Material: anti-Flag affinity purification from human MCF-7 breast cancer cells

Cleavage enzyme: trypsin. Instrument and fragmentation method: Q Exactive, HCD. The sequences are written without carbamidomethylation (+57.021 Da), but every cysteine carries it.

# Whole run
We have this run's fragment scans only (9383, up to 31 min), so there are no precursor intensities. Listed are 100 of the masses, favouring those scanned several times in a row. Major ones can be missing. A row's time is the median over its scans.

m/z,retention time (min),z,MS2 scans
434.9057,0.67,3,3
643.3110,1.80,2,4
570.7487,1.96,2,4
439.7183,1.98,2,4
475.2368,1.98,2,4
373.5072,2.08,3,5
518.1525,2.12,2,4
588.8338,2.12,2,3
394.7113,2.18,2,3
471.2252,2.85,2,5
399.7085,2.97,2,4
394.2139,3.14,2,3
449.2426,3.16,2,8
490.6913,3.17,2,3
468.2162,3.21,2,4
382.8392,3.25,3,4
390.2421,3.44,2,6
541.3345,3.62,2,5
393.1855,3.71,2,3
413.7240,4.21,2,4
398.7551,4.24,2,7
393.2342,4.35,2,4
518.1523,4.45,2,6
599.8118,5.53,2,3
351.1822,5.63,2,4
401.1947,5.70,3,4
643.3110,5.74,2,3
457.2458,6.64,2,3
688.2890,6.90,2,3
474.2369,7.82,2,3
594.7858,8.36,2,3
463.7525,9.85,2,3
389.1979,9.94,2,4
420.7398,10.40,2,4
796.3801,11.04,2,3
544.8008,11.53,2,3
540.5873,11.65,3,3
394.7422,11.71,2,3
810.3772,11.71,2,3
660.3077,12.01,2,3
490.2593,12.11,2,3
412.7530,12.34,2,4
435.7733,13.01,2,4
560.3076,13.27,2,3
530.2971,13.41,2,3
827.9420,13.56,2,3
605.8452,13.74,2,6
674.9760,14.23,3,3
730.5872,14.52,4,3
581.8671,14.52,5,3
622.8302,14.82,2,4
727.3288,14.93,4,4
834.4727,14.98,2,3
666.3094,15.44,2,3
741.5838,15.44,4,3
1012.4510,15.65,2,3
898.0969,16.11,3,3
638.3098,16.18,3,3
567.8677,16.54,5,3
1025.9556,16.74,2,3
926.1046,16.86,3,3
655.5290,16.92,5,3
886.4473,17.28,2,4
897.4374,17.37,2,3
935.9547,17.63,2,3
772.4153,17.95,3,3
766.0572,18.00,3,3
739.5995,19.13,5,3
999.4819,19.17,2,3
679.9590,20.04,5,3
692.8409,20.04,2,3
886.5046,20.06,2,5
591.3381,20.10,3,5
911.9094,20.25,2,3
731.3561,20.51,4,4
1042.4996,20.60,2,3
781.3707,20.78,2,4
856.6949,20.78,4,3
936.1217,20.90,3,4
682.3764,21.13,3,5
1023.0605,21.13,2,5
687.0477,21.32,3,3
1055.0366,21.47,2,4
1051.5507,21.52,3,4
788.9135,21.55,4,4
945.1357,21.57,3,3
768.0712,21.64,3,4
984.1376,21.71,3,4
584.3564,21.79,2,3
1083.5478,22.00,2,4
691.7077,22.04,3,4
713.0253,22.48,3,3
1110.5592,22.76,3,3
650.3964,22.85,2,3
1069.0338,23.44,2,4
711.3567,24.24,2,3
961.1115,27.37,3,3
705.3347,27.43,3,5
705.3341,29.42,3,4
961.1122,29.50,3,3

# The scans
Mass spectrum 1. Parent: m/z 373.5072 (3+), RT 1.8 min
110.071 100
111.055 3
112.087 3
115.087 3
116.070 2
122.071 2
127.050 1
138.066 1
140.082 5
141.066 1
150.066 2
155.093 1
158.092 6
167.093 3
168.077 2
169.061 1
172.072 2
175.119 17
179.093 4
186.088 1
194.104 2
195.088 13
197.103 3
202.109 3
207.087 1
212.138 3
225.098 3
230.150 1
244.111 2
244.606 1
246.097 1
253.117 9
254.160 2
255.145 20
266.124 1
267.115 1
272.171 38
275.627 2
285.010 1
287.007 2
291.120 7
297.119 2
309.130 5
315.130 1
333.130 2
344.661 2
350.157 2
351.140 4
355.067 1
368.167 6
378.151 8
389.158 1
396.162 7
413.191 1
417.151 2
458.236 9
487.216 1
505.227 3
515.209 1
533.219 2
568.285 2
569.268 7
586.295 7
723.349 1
Ranked matches:
- HGNSHQGEPR (99%)
Protein: Keratin, type I cytoskeletal 10 (KRT10, P13645) (or a close relative), a common contaminant
Peak annotations: 110.07 [imm H], 272.17 [y2], 255.15 [y2-NH3], 175.12 [y1], 195.09 [b2], 458.24 [y4], 378.15 [b4-H2O], 586.30 [y5], 291.12 [b3-H2O], 396.16 [b4], 569.27 [y5-NH3], 368.17 [a4], 158.09 [y1-NH3], 309.13 [b3], 351.14 [b7-NH3²⁺], 197.10 [internal-SH-CO], 167.09 [a2], 112.09 [imm R-NH3], 225.10 [internal-SH], 505.23 [a5], 172.07 [internal-GN], 254.16 [y2-H2O], 568.29 [y5-H2O], 297.12 [internal-QGE-H2O], 533.22 [b5], 515.21 [b5-H2O], 266.12 [internal-HQ], 207.09 [internal-SH-H2O], 315.13 [internal-QGE], 186.09 [internal-QG], 723.35 [y6], 267.12 [b5²⁺]

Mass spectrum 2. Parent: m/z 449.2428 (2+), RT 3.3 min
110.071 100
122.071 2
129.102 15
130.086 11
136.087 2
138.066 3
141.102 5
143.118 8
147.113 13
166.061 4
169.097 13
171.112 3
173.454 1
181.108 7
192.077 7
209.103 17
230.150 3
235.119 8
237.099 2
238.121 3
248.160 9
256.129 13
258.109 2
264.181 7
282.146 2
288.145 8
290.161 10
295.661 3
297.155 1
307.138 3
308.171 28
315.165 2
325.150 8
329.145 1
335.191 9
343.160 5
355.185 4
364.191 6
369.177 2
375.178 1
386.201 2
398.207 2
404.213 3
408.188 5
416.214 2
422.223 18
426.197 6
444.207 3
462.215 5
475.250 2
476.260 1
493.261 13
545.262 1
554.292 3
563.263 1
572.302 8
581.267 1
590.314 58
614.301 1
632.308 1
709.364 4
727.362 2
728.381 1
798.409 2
Ranked matches:
- VAHATAAEK (85%)
- another sequence or form (15%)
Protein: Melanoma-associated antigen B1 (MAGEB1, P43366)
Peak annotations: 110.07 [imm H], 590.31 [y6], 308.17 [b3], 209.10 [internal-AH], 129.10 [y1-H2O], 147.11 [y1], 130.09 [y1-NH3], 290.16 [b3-H2O], 572.30 [y6-H2O], 143.12 [a2], 181.11 [internal-AH-CO], 364.19 [y7²⁺], 355.19 [y7-H2O²⁺], 709.36 [y7-H2O], 295.66 [y6²⁺], 171.11 [b2], 798.41 [y8], 315.17 [internal-ATAA]

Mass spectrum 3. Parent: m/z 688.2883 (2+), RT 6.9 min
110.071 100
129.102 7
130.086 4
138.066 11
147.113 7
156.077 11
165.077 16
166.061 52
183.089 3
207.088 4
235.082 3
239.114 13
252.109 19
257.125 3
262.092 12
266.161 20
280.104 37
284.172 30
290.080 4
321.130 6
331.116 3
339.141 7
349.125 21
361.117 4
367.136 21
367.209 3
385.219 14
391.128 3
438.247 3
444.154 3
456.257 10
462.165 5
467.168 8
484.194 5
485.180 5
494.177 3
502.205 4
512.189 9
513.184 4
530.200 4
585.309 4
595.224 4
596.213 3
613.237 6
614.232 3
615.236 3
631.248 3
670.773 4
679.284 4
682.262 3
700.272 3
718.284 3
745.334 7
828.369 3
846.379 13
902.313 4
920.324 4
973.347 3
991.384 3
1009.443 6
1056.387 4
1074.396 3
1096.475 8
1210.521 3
Ranked matches:
- [Formyl]-HNSYTCEATHK (90%)
Peak annotations: 110.07 [imm H], 166.06 [b1], 280.10 [b2], 284.17 [y2], 367.14 [b3], 349.13 [b3-H2O], 266.16 [y2-H2O], 252.11 [a2], 385.22 [y3], 846.38 [y7], 239.11 [internal-TH], 262.09 [b2-H2O], 138.07 [a1], 456.26 [y4], 512.19 [b4-H2O], 1096.48 [y9], 745.33 [y6], 147.11 [y1], 339.14 [a3], 129.10 [y1-H2O], 613.24 [b5-H2O], 1009.44 [y8], 462.17 [internal-TCEA], 130.09 [y1-NH3], 530.20 [b4], 679.28 [p-H2O²⁺], 920.32 [b7], 290.08 [internal-CE], 502.21 [a4], 902.31 [b7-H2O], 361.12 [internal-CEA], 1210.52 [y10], 391.13 [internal-TCE], 973.35 [b8-H2O], 438.25 [y4-H2O], 828.37 [y7-H2O], 367.21 [y3-H2O], 1074.40 [b9-H2O], 631.25 [b5], 615.24 [b10²⁺]

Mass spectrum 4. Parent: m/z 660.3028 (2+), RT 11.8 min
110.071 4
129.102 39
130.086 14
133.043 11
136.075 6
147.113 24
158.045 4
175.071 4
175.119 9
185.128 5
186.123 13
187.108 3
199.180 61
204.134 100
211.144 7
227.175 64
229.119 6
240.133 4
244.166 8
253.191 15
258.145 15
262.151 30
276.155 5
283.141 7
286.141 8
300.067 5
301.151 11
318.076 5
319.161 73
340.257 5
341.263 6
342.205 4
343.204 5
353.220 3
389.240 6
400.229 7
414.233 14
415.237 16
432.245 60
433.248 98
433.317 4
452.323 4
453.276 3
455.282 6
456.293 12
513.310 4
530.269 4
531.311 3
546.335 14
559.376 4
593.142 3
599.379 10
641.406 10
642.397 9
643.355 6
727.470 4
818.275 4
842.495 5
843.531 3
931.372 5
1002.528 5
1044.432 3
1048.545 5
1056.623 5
Ranked matches:
- [Formyl]-ECCDKPLLEK (35%)
- another sequence or form (65%)
Protein: Albumin (ALB, P02769, Bos taurus), a common contaminant, if the peptide is right
Peak annotations: 129.10 [y1-H2O], 147.11 [y1], 258.15 [y2-H2O], 130.09 [y1-NH3], 133.04 [imm C(cam)], 599.38 [y5], 389.24 [y3], 318.08 [b2], 300.07 [b2-H2O], 842.50 [y7], 276.16 [y2], 1002.53 [y8], 931.37 [b7], 727.47 [y6], 158.05 [b1], 818.28 [b6], 1044.43 [b8], 593.14 [b4]

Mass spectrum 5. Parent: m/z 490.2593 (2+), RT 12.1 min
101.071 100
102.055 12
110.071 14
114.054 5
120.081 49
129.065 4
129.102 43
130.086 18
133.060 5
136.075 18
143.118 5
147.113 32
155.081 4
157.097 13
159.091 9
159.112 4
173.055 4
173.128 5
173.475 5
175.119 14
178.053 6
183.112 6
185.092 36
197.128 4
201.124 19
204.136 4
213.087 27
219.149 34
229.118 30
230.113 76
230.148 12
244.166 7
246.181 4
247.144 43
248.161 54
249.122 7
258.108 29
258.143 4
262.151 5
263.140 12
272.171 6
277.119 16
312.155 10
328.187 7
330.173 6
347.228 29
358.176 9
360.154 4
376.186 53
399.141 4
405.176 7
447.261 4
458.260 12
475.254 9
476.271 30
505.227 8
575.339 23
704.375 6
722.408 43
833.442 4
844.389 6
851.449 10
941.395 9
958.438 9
Ranked matches:
- KEM[Oxidation]VLSEK (90%)
Protein: Dolichyl-diphosphooligosaccharide--protein glycosyltransferase subunit MAGT1 (MAGT1, Q9H0U3)
Peak annotations: 129.10 [y1-H2O], 147.11 [y1], 476.27 [y4], 575.34 [y5], 130.09 [y1-NH3], 230.15 [a2], 458.26 [y4-H2O], 102.06 [imm E], 405.18 [b3], 704.38 [b6], 258.14 [b2]

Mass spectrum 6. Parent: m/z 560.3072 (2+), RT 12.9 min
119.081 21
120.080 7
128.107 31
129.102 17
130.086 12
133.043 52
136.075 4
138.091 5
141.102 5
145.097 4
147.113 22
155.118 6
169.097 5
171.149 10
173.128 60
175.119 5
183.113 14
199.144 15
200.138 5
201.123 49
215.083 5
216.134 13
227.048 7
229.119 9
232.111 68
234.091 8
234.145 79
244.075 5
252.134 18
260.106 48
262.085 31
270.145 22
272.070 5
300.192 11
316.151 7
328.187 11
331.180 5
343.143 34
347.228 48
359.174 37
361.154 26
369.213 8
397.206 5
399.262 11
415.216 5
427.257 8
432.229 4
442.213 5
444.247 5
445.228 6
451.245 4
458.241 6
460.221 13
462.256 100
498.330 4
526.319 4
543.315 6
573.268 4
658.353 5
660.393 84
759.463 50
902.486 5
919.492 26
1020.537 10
Ranked matches:
- VTCVVVDISK (99%)
Peak annotations: 462.26 [y4], 660.39 [y6], 234.15 [y2], 232.11 [internal-CV-CO], 173.13 [a2], 133.04 [imm C(cam)], 759.46 [y7], 201.12 [b2], 260.11 [internal-CV], 347.23 [y3], 359.17 [internal-CVV], 343.14 [b3-H2O], 262.09 [internal-TC], 361.15 [b3], 919.49 [y8], 147.11 [y1], 129.10 [y1-H2O], 199.14 [internal-VV], 183.11 [b2-H2O], 460.22 [b4], 216.13 [y2-H2O], 130.09 [y1-NH3], 328.19 [internal-VDI], 171.15 [internal-VV-CO], 1020.54 [y9], 229.12 [internal-DI], 427.26 [internal-VVDI], 234.09 [internal-TC-CO], 316.15 [internal-DIS], 458.24 [internal-CVVV], 445.23 [y4-NH3], 543.32 [y5-H2O], 415.22 [internal-VDIS], 444.25 [y4-H2O], 244.08 [internal-TC-H2O], 442.21 [b4-H2O], 658.35 [b6], 432.23 [a4], 451.25 [y8-H2O²⁺]

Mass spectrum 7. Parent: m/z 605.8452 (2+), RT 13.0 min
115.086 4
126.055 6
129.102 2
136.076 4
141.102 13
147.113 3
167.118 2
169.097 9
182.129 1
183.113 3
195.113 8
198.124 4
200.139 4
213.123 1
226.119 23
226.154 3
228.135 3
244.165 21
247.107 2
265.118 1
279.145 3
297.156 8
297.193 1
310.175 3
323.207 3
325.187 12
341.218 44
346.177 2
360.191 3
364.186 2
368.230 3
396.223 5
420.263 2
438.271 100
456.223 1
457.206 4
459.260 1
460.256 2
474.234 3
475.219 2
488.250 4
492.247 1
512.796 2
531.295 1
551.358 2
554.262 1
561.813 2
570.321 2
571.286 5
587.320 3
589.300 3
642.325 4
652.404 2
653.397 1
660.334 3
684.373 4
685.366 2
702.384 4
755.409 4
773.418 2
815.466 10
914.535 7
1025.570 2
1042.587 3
Ranked matches:
- APQVYTIPPPK (99%)
Peak annotations: 438.27 [y4], 341.22 [y3], 226.12 [internal-PQ], 244.17 [y2], 141.10 [a2], 325.19 [internal-PQV], 815.47 [y7], 169.10 [b2], 195.11 [internal-PP], 297.16 [b3], 914.54 [y8], 396.22 [b4], 755.41 [b7-H2O], 198.12 [internal-PQ-CO], 642.33 [b6-H2O], 488.25 [internal-PQVY], 136.08 [imm Y], 200.14 [internal-QV-CO], 702.38 [internal-PQVYTI], 279.15 [b3-H2O], 226.15 [y2-H2O], 1042.59 [y9], 147.11 [y1], 323.21 [y3-H2O], 589.30 [internal-PQVYT], 228.14 [internal-QV], 368.23 [a4], 660.33 [b6], 346.18 [internal-VYT-H2O], 570.32 [y10²⁺], 420.26 [y4-H2O], 773.42 [b7], 512.80 [y9-H2O²⁺], 551.36 [y5], 129.10 [y1-H2O], 652.40 [y6], 1025.57 [y9-NH3], 364.19 [internal-VYT], 167.12 [internal-PP-CO], 247.11 [internal-YT-H2O], 561.81 [y10-NH3²⁺], 265.12 [internal-YT], 492.25 [internal-QVYT]

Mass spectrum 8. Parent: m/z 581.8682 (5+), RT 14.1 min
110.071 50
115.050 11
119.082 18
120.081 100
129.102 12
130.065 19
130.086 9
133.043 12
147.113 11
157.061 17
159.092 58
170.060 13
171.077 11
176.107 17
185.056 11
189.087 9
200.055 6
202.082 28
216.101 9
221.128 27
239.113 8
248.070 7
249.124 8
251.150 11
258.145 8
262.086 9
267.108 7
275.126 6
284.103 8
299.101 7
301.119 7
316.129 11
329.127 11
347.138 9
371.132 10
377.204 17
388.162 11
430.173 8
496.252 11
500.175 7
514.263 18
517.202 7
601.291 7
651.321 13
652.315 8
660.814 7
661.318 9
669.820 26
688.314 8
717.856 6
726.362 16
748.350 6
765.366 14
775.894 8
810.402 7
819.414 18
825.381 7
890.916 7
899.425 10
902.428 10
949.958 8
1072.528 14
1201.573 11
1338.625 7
Ranked matches:
- SNWEAGNTFTCSVLHEGLHNHHTEK (99%)
Peak annotations: 120.08 [imm F], 159.09 [imm W], 110.07 [imm H], 202.08 [b2], 669.82 [y11²⁺], 514.26 [y4], 819.41 [y14²⁺], 377.20 [y3], 726.36 [y12²⁺], 1072.53 [y9], 765.37 [y6], 651.32 [y5], 129.10 [y1-H2O], 133.04 [imm C(cam)], 316.13 [internal-WE], 388.16 [b3], 329.13 [internal-CSV-H2O], 147.11 [y1], 185.06 [b2-NH3], 496.25 [y4-H2O], 1201.57 [y10], 251.15 [internal-LH], 902.43 [y7], 899.43 [y15²⁺], 371.13 [b3-NH3], 130.09 [y1-NH3], 262.09 [internal-TC], 661.32 [y11-H2O²⁺ 13C], 347.14 [internal-CSV], 258.15 [y2-H2O], 949.96 [y16²⁺], 239.11 [internal-HT], 430.17 [internal-NWE], 775.89 [y13²⁺], 249.12 [y4-NH3²⁺], 660.81 [y11-H2O²⁺], 517.20 [b4], 267.11 [internal-HE], 500.18 [b4-NH3], 1338.63 [y11], 601.29 [y10²⁺], 810.40 [y14-H2O²⁺], 890.92 [y15-NH3²⁺], 248.07 [internal-CS], 717.86 [y12-NH3²⁺], 275.13 [internal-HH]

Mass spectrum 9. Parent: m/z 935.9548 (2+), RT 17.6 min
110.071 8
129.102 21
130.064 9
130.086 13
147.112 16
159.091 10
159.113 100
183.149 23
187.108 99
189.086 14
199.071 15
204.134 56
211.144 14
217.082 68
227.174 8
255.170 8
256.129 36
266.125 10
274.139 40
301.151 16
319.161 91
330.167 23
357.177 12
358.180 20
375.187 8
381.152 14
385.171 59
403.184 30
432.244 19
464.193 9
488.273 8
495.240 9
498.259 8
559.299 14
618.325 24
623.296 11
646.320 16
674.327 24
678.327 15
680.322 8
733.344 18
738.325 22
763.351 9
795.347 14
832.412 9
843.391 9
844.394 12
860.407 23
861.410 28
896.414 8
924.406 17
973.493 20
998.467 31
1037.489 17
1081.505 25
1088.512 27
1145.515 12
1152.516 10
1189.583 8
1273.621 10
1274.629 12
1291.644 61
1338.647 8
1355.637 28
Ranked matches:
- SVSELPIM[Oxidation]HQDWLN[Deamidated]GK (99%)
Peak annotations: 159.11 [a2], 187.11 [b2], 319.16 [y3], 217.08 [internal-SE], 1291.64 [y11-CH4SO], 385.17 [b4-H2O], 204.13 [y2], 274.14 [b3], 256.13 [b3-H2O], 998.47 [y8], 403.18 [b4], 861.41 [y7], 1355.64 [y11], 1081.51 [y9-CH4SO], 618.33 [y5], 183.15 [internal-LP-CO], 330.17 [internal-SEL], 738.33 [internal-PIM[Oxidation]HQD], 129.10 [y1-H2O], 358.18 [internal-PIM[Oxidation]], 432.24 [y4], 733.34 [y6], 301.15 [y3-H2O], 147.11 [y1], 646.32 [y11-CH4SO²⁺], 199.07 [internal-SE-H2O], 678.33 [y11²⁺], 189.09 [internal-SE-CO], 211.14 [internal-LP], 381.15 [internal-HQD], 130.09 [y1-NH3], 623.30 [internal-PIM[Oxidation]HQ], 159.09 [imm W], 266.13 [internal-HQ], 495.24 [internal-PIM[Oxidation]H], 843.39 [y7-H2O], 110.07 [imm H], 1189.58 [b11-CH4SO], 375.19 [a4], 498.26 [b5-H2O]

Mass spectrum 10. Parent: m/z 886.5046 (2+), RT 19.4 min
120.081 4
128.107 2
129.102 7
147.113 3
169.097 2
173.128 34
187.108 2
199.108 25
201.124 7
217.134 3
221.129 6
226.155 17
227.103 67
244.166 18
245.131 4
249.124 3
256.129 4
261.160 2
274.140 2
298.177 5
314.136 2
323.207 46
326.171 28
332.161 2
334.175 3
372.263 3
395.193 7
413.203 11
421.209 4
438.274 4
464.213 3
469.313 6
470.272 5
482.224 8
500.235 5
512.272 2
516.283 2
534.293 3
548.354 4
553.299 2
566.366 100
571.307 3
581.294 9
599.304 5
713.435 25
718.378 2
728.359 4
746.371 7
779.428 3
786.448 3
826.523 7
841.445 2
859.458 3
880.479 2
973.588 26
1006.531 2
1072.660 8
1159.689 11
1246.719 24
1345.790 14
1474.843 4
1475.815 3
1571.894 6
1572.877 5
Ranked matches:
- TVPEVSSVFIFPPKPK (99%)
Peak annotations: 566.37 [y5], 227.10 [internal-PE], 323.21 [internal-PPK], 173.13 [a2], 326.17 [internal-VPE], 973.59 [y8], 199.11 [internal-PE-CO], 713.44 [y6], 1246.72 [y11], 244.17 [y2], 226.16 [y2-H2O], 1345.79 [y12], 1159.69 [y10], 413.20 [internal-PEVS], 1072.66 [y9], 826.52 [y7], 129.10 [y1-H2O], 201.12 [b2], 469.31 [y4], 1571.89 [y14], 599.30 [internal-PEVSSV], 500.24 [internal-PEVSS], 298.18 [b3], 120.08 [imm F], 256.13 [internal-VSS-H2O], 421.21 [internal-SSVF], 1474.84 [y13], 245.13 [internal-FP], 372.26 [y3], 786.45 [y14²⁺], 147.11 [y1], 217.13 [internal-FP-CO], 334.18 [internal-SVF], 274.14 [internal-VSS], 187.11 [internal-VS], 169.10 [internal-VS-H2O], 261.16 [internal-FI]

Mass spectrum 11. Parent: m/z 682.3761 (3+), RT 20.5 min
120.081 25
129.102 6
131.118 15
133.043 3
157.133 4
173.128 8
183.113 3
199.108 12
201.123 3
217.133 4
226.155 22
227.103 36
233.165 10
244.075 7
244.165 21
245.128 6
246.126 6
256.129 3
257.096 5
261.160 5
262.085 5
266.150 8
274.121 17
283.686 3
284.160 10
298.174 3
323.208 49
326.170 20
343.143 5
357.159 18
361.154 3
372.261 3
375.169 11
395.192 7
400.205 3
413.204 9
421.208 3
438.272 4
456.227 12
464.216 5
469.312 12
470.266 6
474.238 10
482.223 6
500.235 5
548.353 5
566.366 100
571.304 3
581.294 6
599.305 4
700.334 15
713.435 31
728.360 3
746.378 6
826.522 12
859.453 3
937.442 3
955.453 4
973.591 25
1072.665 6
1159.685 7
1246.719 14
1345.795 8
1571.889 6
Against scan 10, this peptide measures about 273.11 Da heavier. Recurring here: scan 10's y6, y7, y8, y9, y10, y11, y12 and y14. Moved by the same mass: scan 10's b2 to 474.24 (b4 here).
Ranked matches:
- ICTVPEVSSVFIFPPKPK (99%)
Peak annotations: 566.37 [y5], 323.21 [internal-PPK], 227.10 [internal-PE], 713.44 [y6], 120.08 [imm F], 973.59 [y8], 226.16 [y2-H2O], 244.17 [y2], 326.17 [internal-VPE], 357.16 [b3-H2O], 274.12 [b2], 700.33 [b6], 1246.72 [y11], 469.31 [y4], 199.11 [internal-PE-CO], 456.23 [b4-H2O], 826.52 [y7], 375.17 [b3], 233.17 [internal-FI-CO], 474.24 [b4], 413.20 [internal-PEVS], 1345.80 [y12], 173.13 [internal-TV-CO], 244.08 [internal-CT-H2O], 1159.69 [y10], 1072.67 [y9], 1571.89 [y14], 245.13 [internal-FP], 129.10 [y1-H2O], 246.13 [a2], 343.14 [internal-CTV-H2O], 500.24 [internal-PEVSS], 261.16 [internal-FI], 262.09 [internal-CT], 217.13 [internal-FP-CO], 599.31 [internal-PEVSSV], 955.45 [b9-H2O], 201.12 [internal-TV], 298.17 [internal-TVP], 133.04 [imm C(cam)], 283.69 [y5²⁺], 183.11 [internal-TV-H2O], 372.26 [y3], 361.15 [internal-CTV], 421.21 [internal-SSVF]

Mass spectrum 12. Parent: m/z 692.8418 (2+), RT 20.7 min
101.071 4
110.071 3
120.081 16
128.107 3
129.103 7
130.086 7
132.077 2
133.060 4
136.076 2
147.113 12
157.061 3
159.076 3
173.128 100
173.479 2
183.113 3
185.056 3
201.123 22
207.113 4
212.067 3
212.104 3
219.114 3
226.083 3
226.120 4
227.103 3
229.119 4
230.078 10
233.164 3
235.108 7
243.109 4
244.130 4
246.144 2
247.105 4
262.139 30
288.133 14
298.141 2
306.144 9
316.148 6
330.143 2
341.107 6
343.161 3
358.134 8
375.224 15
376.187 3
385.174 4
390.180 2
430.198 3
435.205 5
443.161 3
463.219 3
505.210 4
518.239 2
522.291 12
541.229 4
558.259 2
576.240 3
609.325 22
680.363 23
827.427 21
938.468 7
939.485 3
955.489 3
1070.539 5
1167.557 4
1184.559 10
Ranked matches:
- SLN[Deamidated]NQFASFIDK (95%)
Protein: Keratin, type II cytoskeletal 1 (KRT1, P04264) (or a close relative), a common contaminant
Peak annotations: 173.13 [a2], 262.14 [y2], 680.36 [y6], 201.12 [b2], 609.33 [y5], 827.43 [y7], 120.08 [imm F], 375.22 [y3], 288.13 [internal-FAS-H2O], 522.29 [y4], 147.11 [y1], 230.08 [internal-N[Deamidated]N], 1184.56 [y10], 306.14 [internal-FAS], 358.13 [internal-N[Deamidated]NQ], 129.10 [y1-H2O], 130.09 [y1-NH3], 938.47 [y8-NH3], 235.11 [internal-SF], 316.15 [b3], 244.13 [y2-H2O], 101.07 [imm Q], 207.11 [internal-SF-CO], 229.12 [internal-LN[Deamidated]], 243.11 [internal-NQ], 541.23 [b5-NH3], 430.20 [b4], 376.19 [internal-FID], 463.22 [internal-SFID], 955.49 [y8], 219.11 [internal-FA], 159.08 [internal-AS], 183.11 [b2-H2O], 343.16 [internal-LN[Deamidated]N], 390.18 [internal-NQF], 298.14 [b3-H2O], 558.26 [b5]

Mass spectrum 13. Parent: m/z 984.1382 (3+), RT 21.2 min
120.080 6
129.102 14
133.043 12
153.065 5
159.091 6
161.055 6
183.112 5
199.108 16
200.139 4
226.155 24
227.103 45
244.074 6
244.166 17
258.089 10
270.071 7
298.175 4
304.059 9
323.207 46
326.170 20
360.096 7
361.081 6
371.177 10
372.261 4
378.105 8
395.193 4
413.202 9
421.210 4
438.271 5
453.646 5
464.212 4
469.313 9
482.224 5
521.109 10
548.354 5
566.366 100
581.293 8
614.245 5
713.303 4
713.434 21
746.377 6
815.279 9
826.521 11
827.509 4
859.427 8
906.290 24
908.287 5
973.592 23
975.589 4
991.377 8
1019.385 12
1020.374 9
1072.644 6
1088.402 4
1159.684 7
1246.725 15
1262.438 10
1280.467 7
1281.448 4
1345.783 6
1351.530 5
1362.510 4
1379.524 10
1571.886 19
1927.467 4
Compared with scan 11, this peptide measures about 905.29 Da heavier. The peaks in common include that scan's y6, y7, y8, y9, y10, y11, y12 and y14. Shifted by that mass: scan 11's b3 to 1280.47 (b10 here), b4 to 1379.52 (b11 here).
Ranked matches:
- [Formyl]-DCGCKPCICTVPEVSSVFIFPPKPK (85%)
- another sequence or form (15%)
Peak annotations: 566.37 [y5], 323.21 [internal-PPK], 227.10 [internal-PE], 226.16 [y2-H2O], 906.29 [b7], 973.59 [y8], 713.43 [y6], 326.17 [internal-VPE], 1571.89 [y14], 244.17 [y2], 199.11 [internal-PE-CO], 1246.73 [y11], 129.10 [y1-H2O], 1019.39 [b8], 133.04 [imm C(cam)], 826.52 [y7], 1379.52 [b11], 521.11 [b4], 258.09 [internal-PC], 1262.44 [b10-H2O], 371.18 [internal-PCI], 413.20 [internal-PEVS], 304.06 [b2], 469.31 [y4], 991.38 [a8], 1159.68 [y10], 1280.47 [b10], 120.08 [imm F], 361.08 [b3], 1072.64 [y9], 1345.78 [y12], 1351.53 [a11], 453.65 [b7²⁺], 1362.51 [b11-NH3], 298.18 [internal-TVP], 421.21 [internal-SSVF], 372.26 [y3]

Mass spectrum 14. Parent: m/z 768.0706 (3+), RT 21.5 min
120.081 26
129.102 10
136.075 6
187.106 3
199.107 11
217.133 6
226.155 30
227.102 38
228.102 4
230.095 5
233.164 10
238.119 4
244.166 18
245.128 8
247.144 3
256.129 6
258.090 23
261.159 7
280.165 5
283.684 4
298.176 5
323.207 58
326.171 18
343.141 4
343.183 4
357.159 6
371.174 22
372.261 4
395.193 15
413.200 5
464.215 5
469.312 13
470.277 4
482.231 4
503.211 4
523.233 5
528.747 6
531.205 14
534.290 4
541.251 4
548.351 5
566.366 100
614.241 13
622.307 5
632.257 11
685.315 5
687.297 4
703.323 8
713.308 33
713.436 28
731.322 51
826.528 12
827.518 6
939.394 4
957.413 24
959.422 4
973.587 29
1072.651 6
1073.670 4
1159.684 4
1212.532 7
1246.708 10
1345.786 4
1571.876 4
Compared with scan 11, this peptide measures about 257.08 Da heavier. The peaks in common include scan 11's y6, y7, y8, y9, y10, y11, y12 and y14. Moved by the same mass: that scan's b2 to 531.21 (b4 here), b3 to 632.26 (b5 here), b4 to 731.32 (b6 here), b6 to 957.41 (b8 here).
Ranked matches:
- PCICTVPEVSSVFIFPPKPK (99%)
Peak annotations: 566.37 [y5], 323.21 [internal-PPK], 731.32 [b6], 227.10 [internal-PE], 713.31 [b6-H2O], 226.16 [y2-H2O], 973.59 [y8], 713.44 [y6], 120.08 [imm F], 957.41 [b8], 258.09 [b2], 371.17 [b3], 326.17 [internal-VPE], 244.17 [y2], 531.21 [b4], 614.24 [b5-H2O], 469.31 [y4], 826.53 [y7], 199.11 [internal-PE-CO], 632.26 [b5], 233.16 [internal-FI-CO], 129.10 [y1-H2O], 1246.71 [y11], 703.32 [a6], 245.13 [internal-FP], 261.16 [internal-FI], 1212.53 [b11-H2O], 217.13 [internal-FP-CO], 1072.65 [y9], 280.17 [internal-TVP-H2O], 298.18 [internal-TVP], 413.20 [internal-PEVS], 230.10 [a2], 470.28 [internal-FPPK], 1571.88 [y14], 939.39 [b8-H2O], 372.26 [y3], 1345.79 [y12], 1159.68 [y10], 343.18 [a3], 283.68 [y5²⁺], 503.21 [a4], 247.14 [internal-VF], 187.11 [internal-VS]

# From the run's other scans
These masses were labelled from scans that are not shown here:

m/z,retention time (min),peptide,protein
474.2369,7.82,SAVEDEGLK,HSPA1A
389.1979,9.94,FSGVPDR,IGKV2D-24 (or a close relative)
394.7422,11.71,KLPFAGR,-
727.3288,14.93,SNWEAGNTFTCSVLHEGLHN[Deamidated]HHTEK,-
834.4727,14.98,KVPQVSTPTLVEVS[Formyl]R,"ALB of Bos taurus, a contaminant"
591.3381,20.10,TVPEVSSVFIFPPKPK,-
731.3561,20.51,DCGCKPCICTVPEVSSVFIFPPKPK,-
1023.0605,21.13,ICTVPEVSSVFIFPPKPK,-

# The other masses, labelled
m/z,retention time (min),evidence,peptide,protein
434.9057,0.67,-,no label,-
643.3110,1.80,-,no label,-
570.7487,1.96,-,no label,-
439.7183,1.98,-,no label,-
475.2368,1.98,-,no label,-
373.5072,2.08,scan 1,HGNSHQGEPR,"KRT10 (or a close relative), a contaminant"
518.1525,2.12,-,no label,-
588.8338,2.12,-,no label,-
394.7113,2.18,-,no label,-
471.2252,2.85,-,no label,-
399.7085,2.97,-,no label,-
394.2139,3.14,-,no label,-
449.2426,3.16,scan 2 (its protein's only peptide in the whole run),VAHATAAEK,MAGEB1 (rests on one peptide)
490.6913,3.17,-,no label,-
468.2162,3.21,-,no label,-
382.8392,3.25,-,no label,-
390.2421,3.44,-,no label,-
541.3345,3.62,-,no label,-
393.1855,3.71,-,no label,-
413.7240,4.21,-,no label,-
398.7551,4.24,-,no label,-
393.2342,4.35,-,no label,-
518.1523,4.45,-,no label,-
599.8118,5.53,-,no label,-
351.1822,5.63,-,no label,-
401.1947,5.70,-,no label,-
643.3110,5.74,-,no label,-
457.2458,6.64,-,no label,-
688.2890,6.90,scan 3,[Formyl]-HNSYTCEATHK,-
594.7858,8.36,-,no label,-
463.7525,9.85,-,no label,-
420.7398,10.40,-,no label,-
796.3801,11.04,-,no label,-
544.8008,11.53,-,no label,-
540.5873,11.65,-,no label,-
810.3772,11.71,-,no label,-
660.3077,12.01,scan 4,[Formyl]-ECCDKPLLEK (only a guess),"ALB of Bos taurus, a contaminant, if the peptide is right"
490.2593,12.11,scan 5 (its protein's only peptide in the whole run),KEM[Oxidation]VLSEK,MAGT1 (rests on one peptide)
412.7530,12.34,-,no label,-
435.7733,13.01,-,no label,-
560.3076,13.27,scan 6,VTCVVVDISK,-
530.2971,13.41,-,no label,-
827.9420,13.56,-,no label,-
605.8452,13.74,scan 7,APQVYTIPPPK,-
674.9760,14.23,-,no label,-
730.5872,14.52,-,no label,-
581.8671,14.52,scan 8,SNWEAGNTFTCSVLHEGLHNHHTEK,-
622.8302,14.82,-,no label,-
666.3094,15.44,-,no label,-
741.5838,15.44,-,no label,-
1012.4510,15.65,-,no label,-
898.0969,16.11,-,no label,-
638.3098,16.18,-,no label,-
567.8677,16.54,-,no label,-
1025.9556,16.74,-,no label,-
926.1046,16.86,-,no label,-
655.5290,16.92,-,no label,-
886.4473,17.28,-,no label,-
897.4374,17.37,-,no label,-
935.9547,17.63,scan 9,SVSELPIM[Oxidation]HQDWLN[Deamidated]GK,-
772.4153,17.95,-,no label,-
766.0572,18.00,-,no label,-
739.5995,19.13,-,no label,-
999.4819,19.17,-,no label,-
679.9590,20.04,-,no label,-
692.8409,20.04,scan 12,SLN[Deamidated]NQFASFIDK,"KRT1 (or a close relative), a contaminant"
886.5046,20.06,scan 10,TVPEVSSVFIFPPKPK,-
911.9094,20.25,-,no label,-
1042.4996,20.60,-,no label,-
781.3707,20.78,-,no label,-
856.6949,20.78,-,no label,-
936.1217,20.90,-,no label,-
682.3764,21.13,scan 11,ICTVPEVSSVFIFPPKPK,-
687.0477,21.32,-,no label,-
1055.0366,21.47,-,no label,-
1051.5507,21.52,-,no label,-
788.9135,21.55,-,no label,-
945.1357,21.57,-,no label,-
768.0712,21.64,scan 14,PCICTVPEVSSVFIFPPKPK,-
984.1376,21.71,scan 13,[Formyl]-DCGCKPCICTVPEVSSVFIFPPKPK,-
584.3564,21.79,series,"probably an ethoxylated polymer, in a series with steps of C2H4O",-
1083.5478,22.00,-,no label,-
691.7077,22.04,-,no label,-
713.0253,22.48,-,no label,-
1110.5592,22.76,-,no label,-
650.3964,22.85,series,"probably an ethoxylated polymer, in a series with steps of C2H4O",-
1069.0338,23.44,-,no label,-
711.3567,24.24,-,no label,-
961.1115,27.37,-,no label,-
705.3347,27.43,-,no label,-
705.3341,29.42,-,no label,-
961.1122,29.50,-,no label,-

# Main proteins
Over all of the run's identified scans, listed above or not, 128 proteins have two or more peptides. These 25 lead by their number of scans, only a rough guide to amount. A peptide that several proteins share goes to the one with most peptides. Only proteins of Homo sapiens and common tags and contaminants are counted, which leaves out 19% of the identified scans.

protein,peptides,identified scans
"Albumin (ALB, P02769, Bos taurus), a common contaminant",55,115
"Keratin, type II cytoskeletal 1 (KRT1, P04264), a common contaminant",45,92
"Keratin, type I cytoskeletal 9 (KRT9, P35527), a common contaminant",29,59
"Keratin, type I cytoskeletal 10 (KRT10, P13645), a common contaminant",32,58
"Immunoglobulin G-binding protein G (spg, P06654, Streptococcus sp.), a common contaminant",15,57
"Keratin, type II cytoskeletal 2 epidermal (KRT2, P35908), a common contaminant",28,36
"Trypsin (P00761, Sus scrofa), a common contaminant",16,30
"Keratin, type I cytoskeletal 16 (KRT16, P08779), a common contaminant",18,21
"Heat shock 70 kDa protein 1A (HSPA1A, P0DMV8)",15,16
"Keratin, type II cytoskeletal 6C (KRT6C, P48668) (or a close relative), a common contaminant",14,16
"DNA topoisomerase 2-alpha (TOP2A, P11388)",15,15
"Vimentin (VIM, P08670)",14,15
"Actin, cytoplasmic 2 (ACTG1, P63261) (or a close relative)",10,14
"Histone H2B type 1-D (H2BC5, P58876) (or a close relative)",9,13
"Alpha-2-HS-glycoprotein (AHSG, P12763, Bos taurus), a common contaminant",9,13
"Alpha-S1-casein (CSN1S1, P02662, Bos taurus), a common contaminant",9,12
"Histone H4 (H4C1, P62805)",6,12
"RNA-binding motif protein, X chromosome (RBMX, P38159)",10,11
"Hornerin (HRNR, Q86YZ3), a common contaminant",9,11
"Tubulin alpha-1A chain (TUBA1A, Q71U36) (or a close relative)",8,11
"Histone H3.1 (H3C1, P68431) (or a close relative)",7,11
"ADP/ATP translocase 2 (SLC25A5, P05141)",10,10
"Bifunctional glutamate/proline--tRNA ligase (EPRS1, P07814)",10,10
"Heterogeneous nuclear ribonucleoprotein U (HNRNPU, Q00839)",9,10
"Elongation factor 1-alpha 1 (EEF1A1, P68104) (or a close relative)",9,10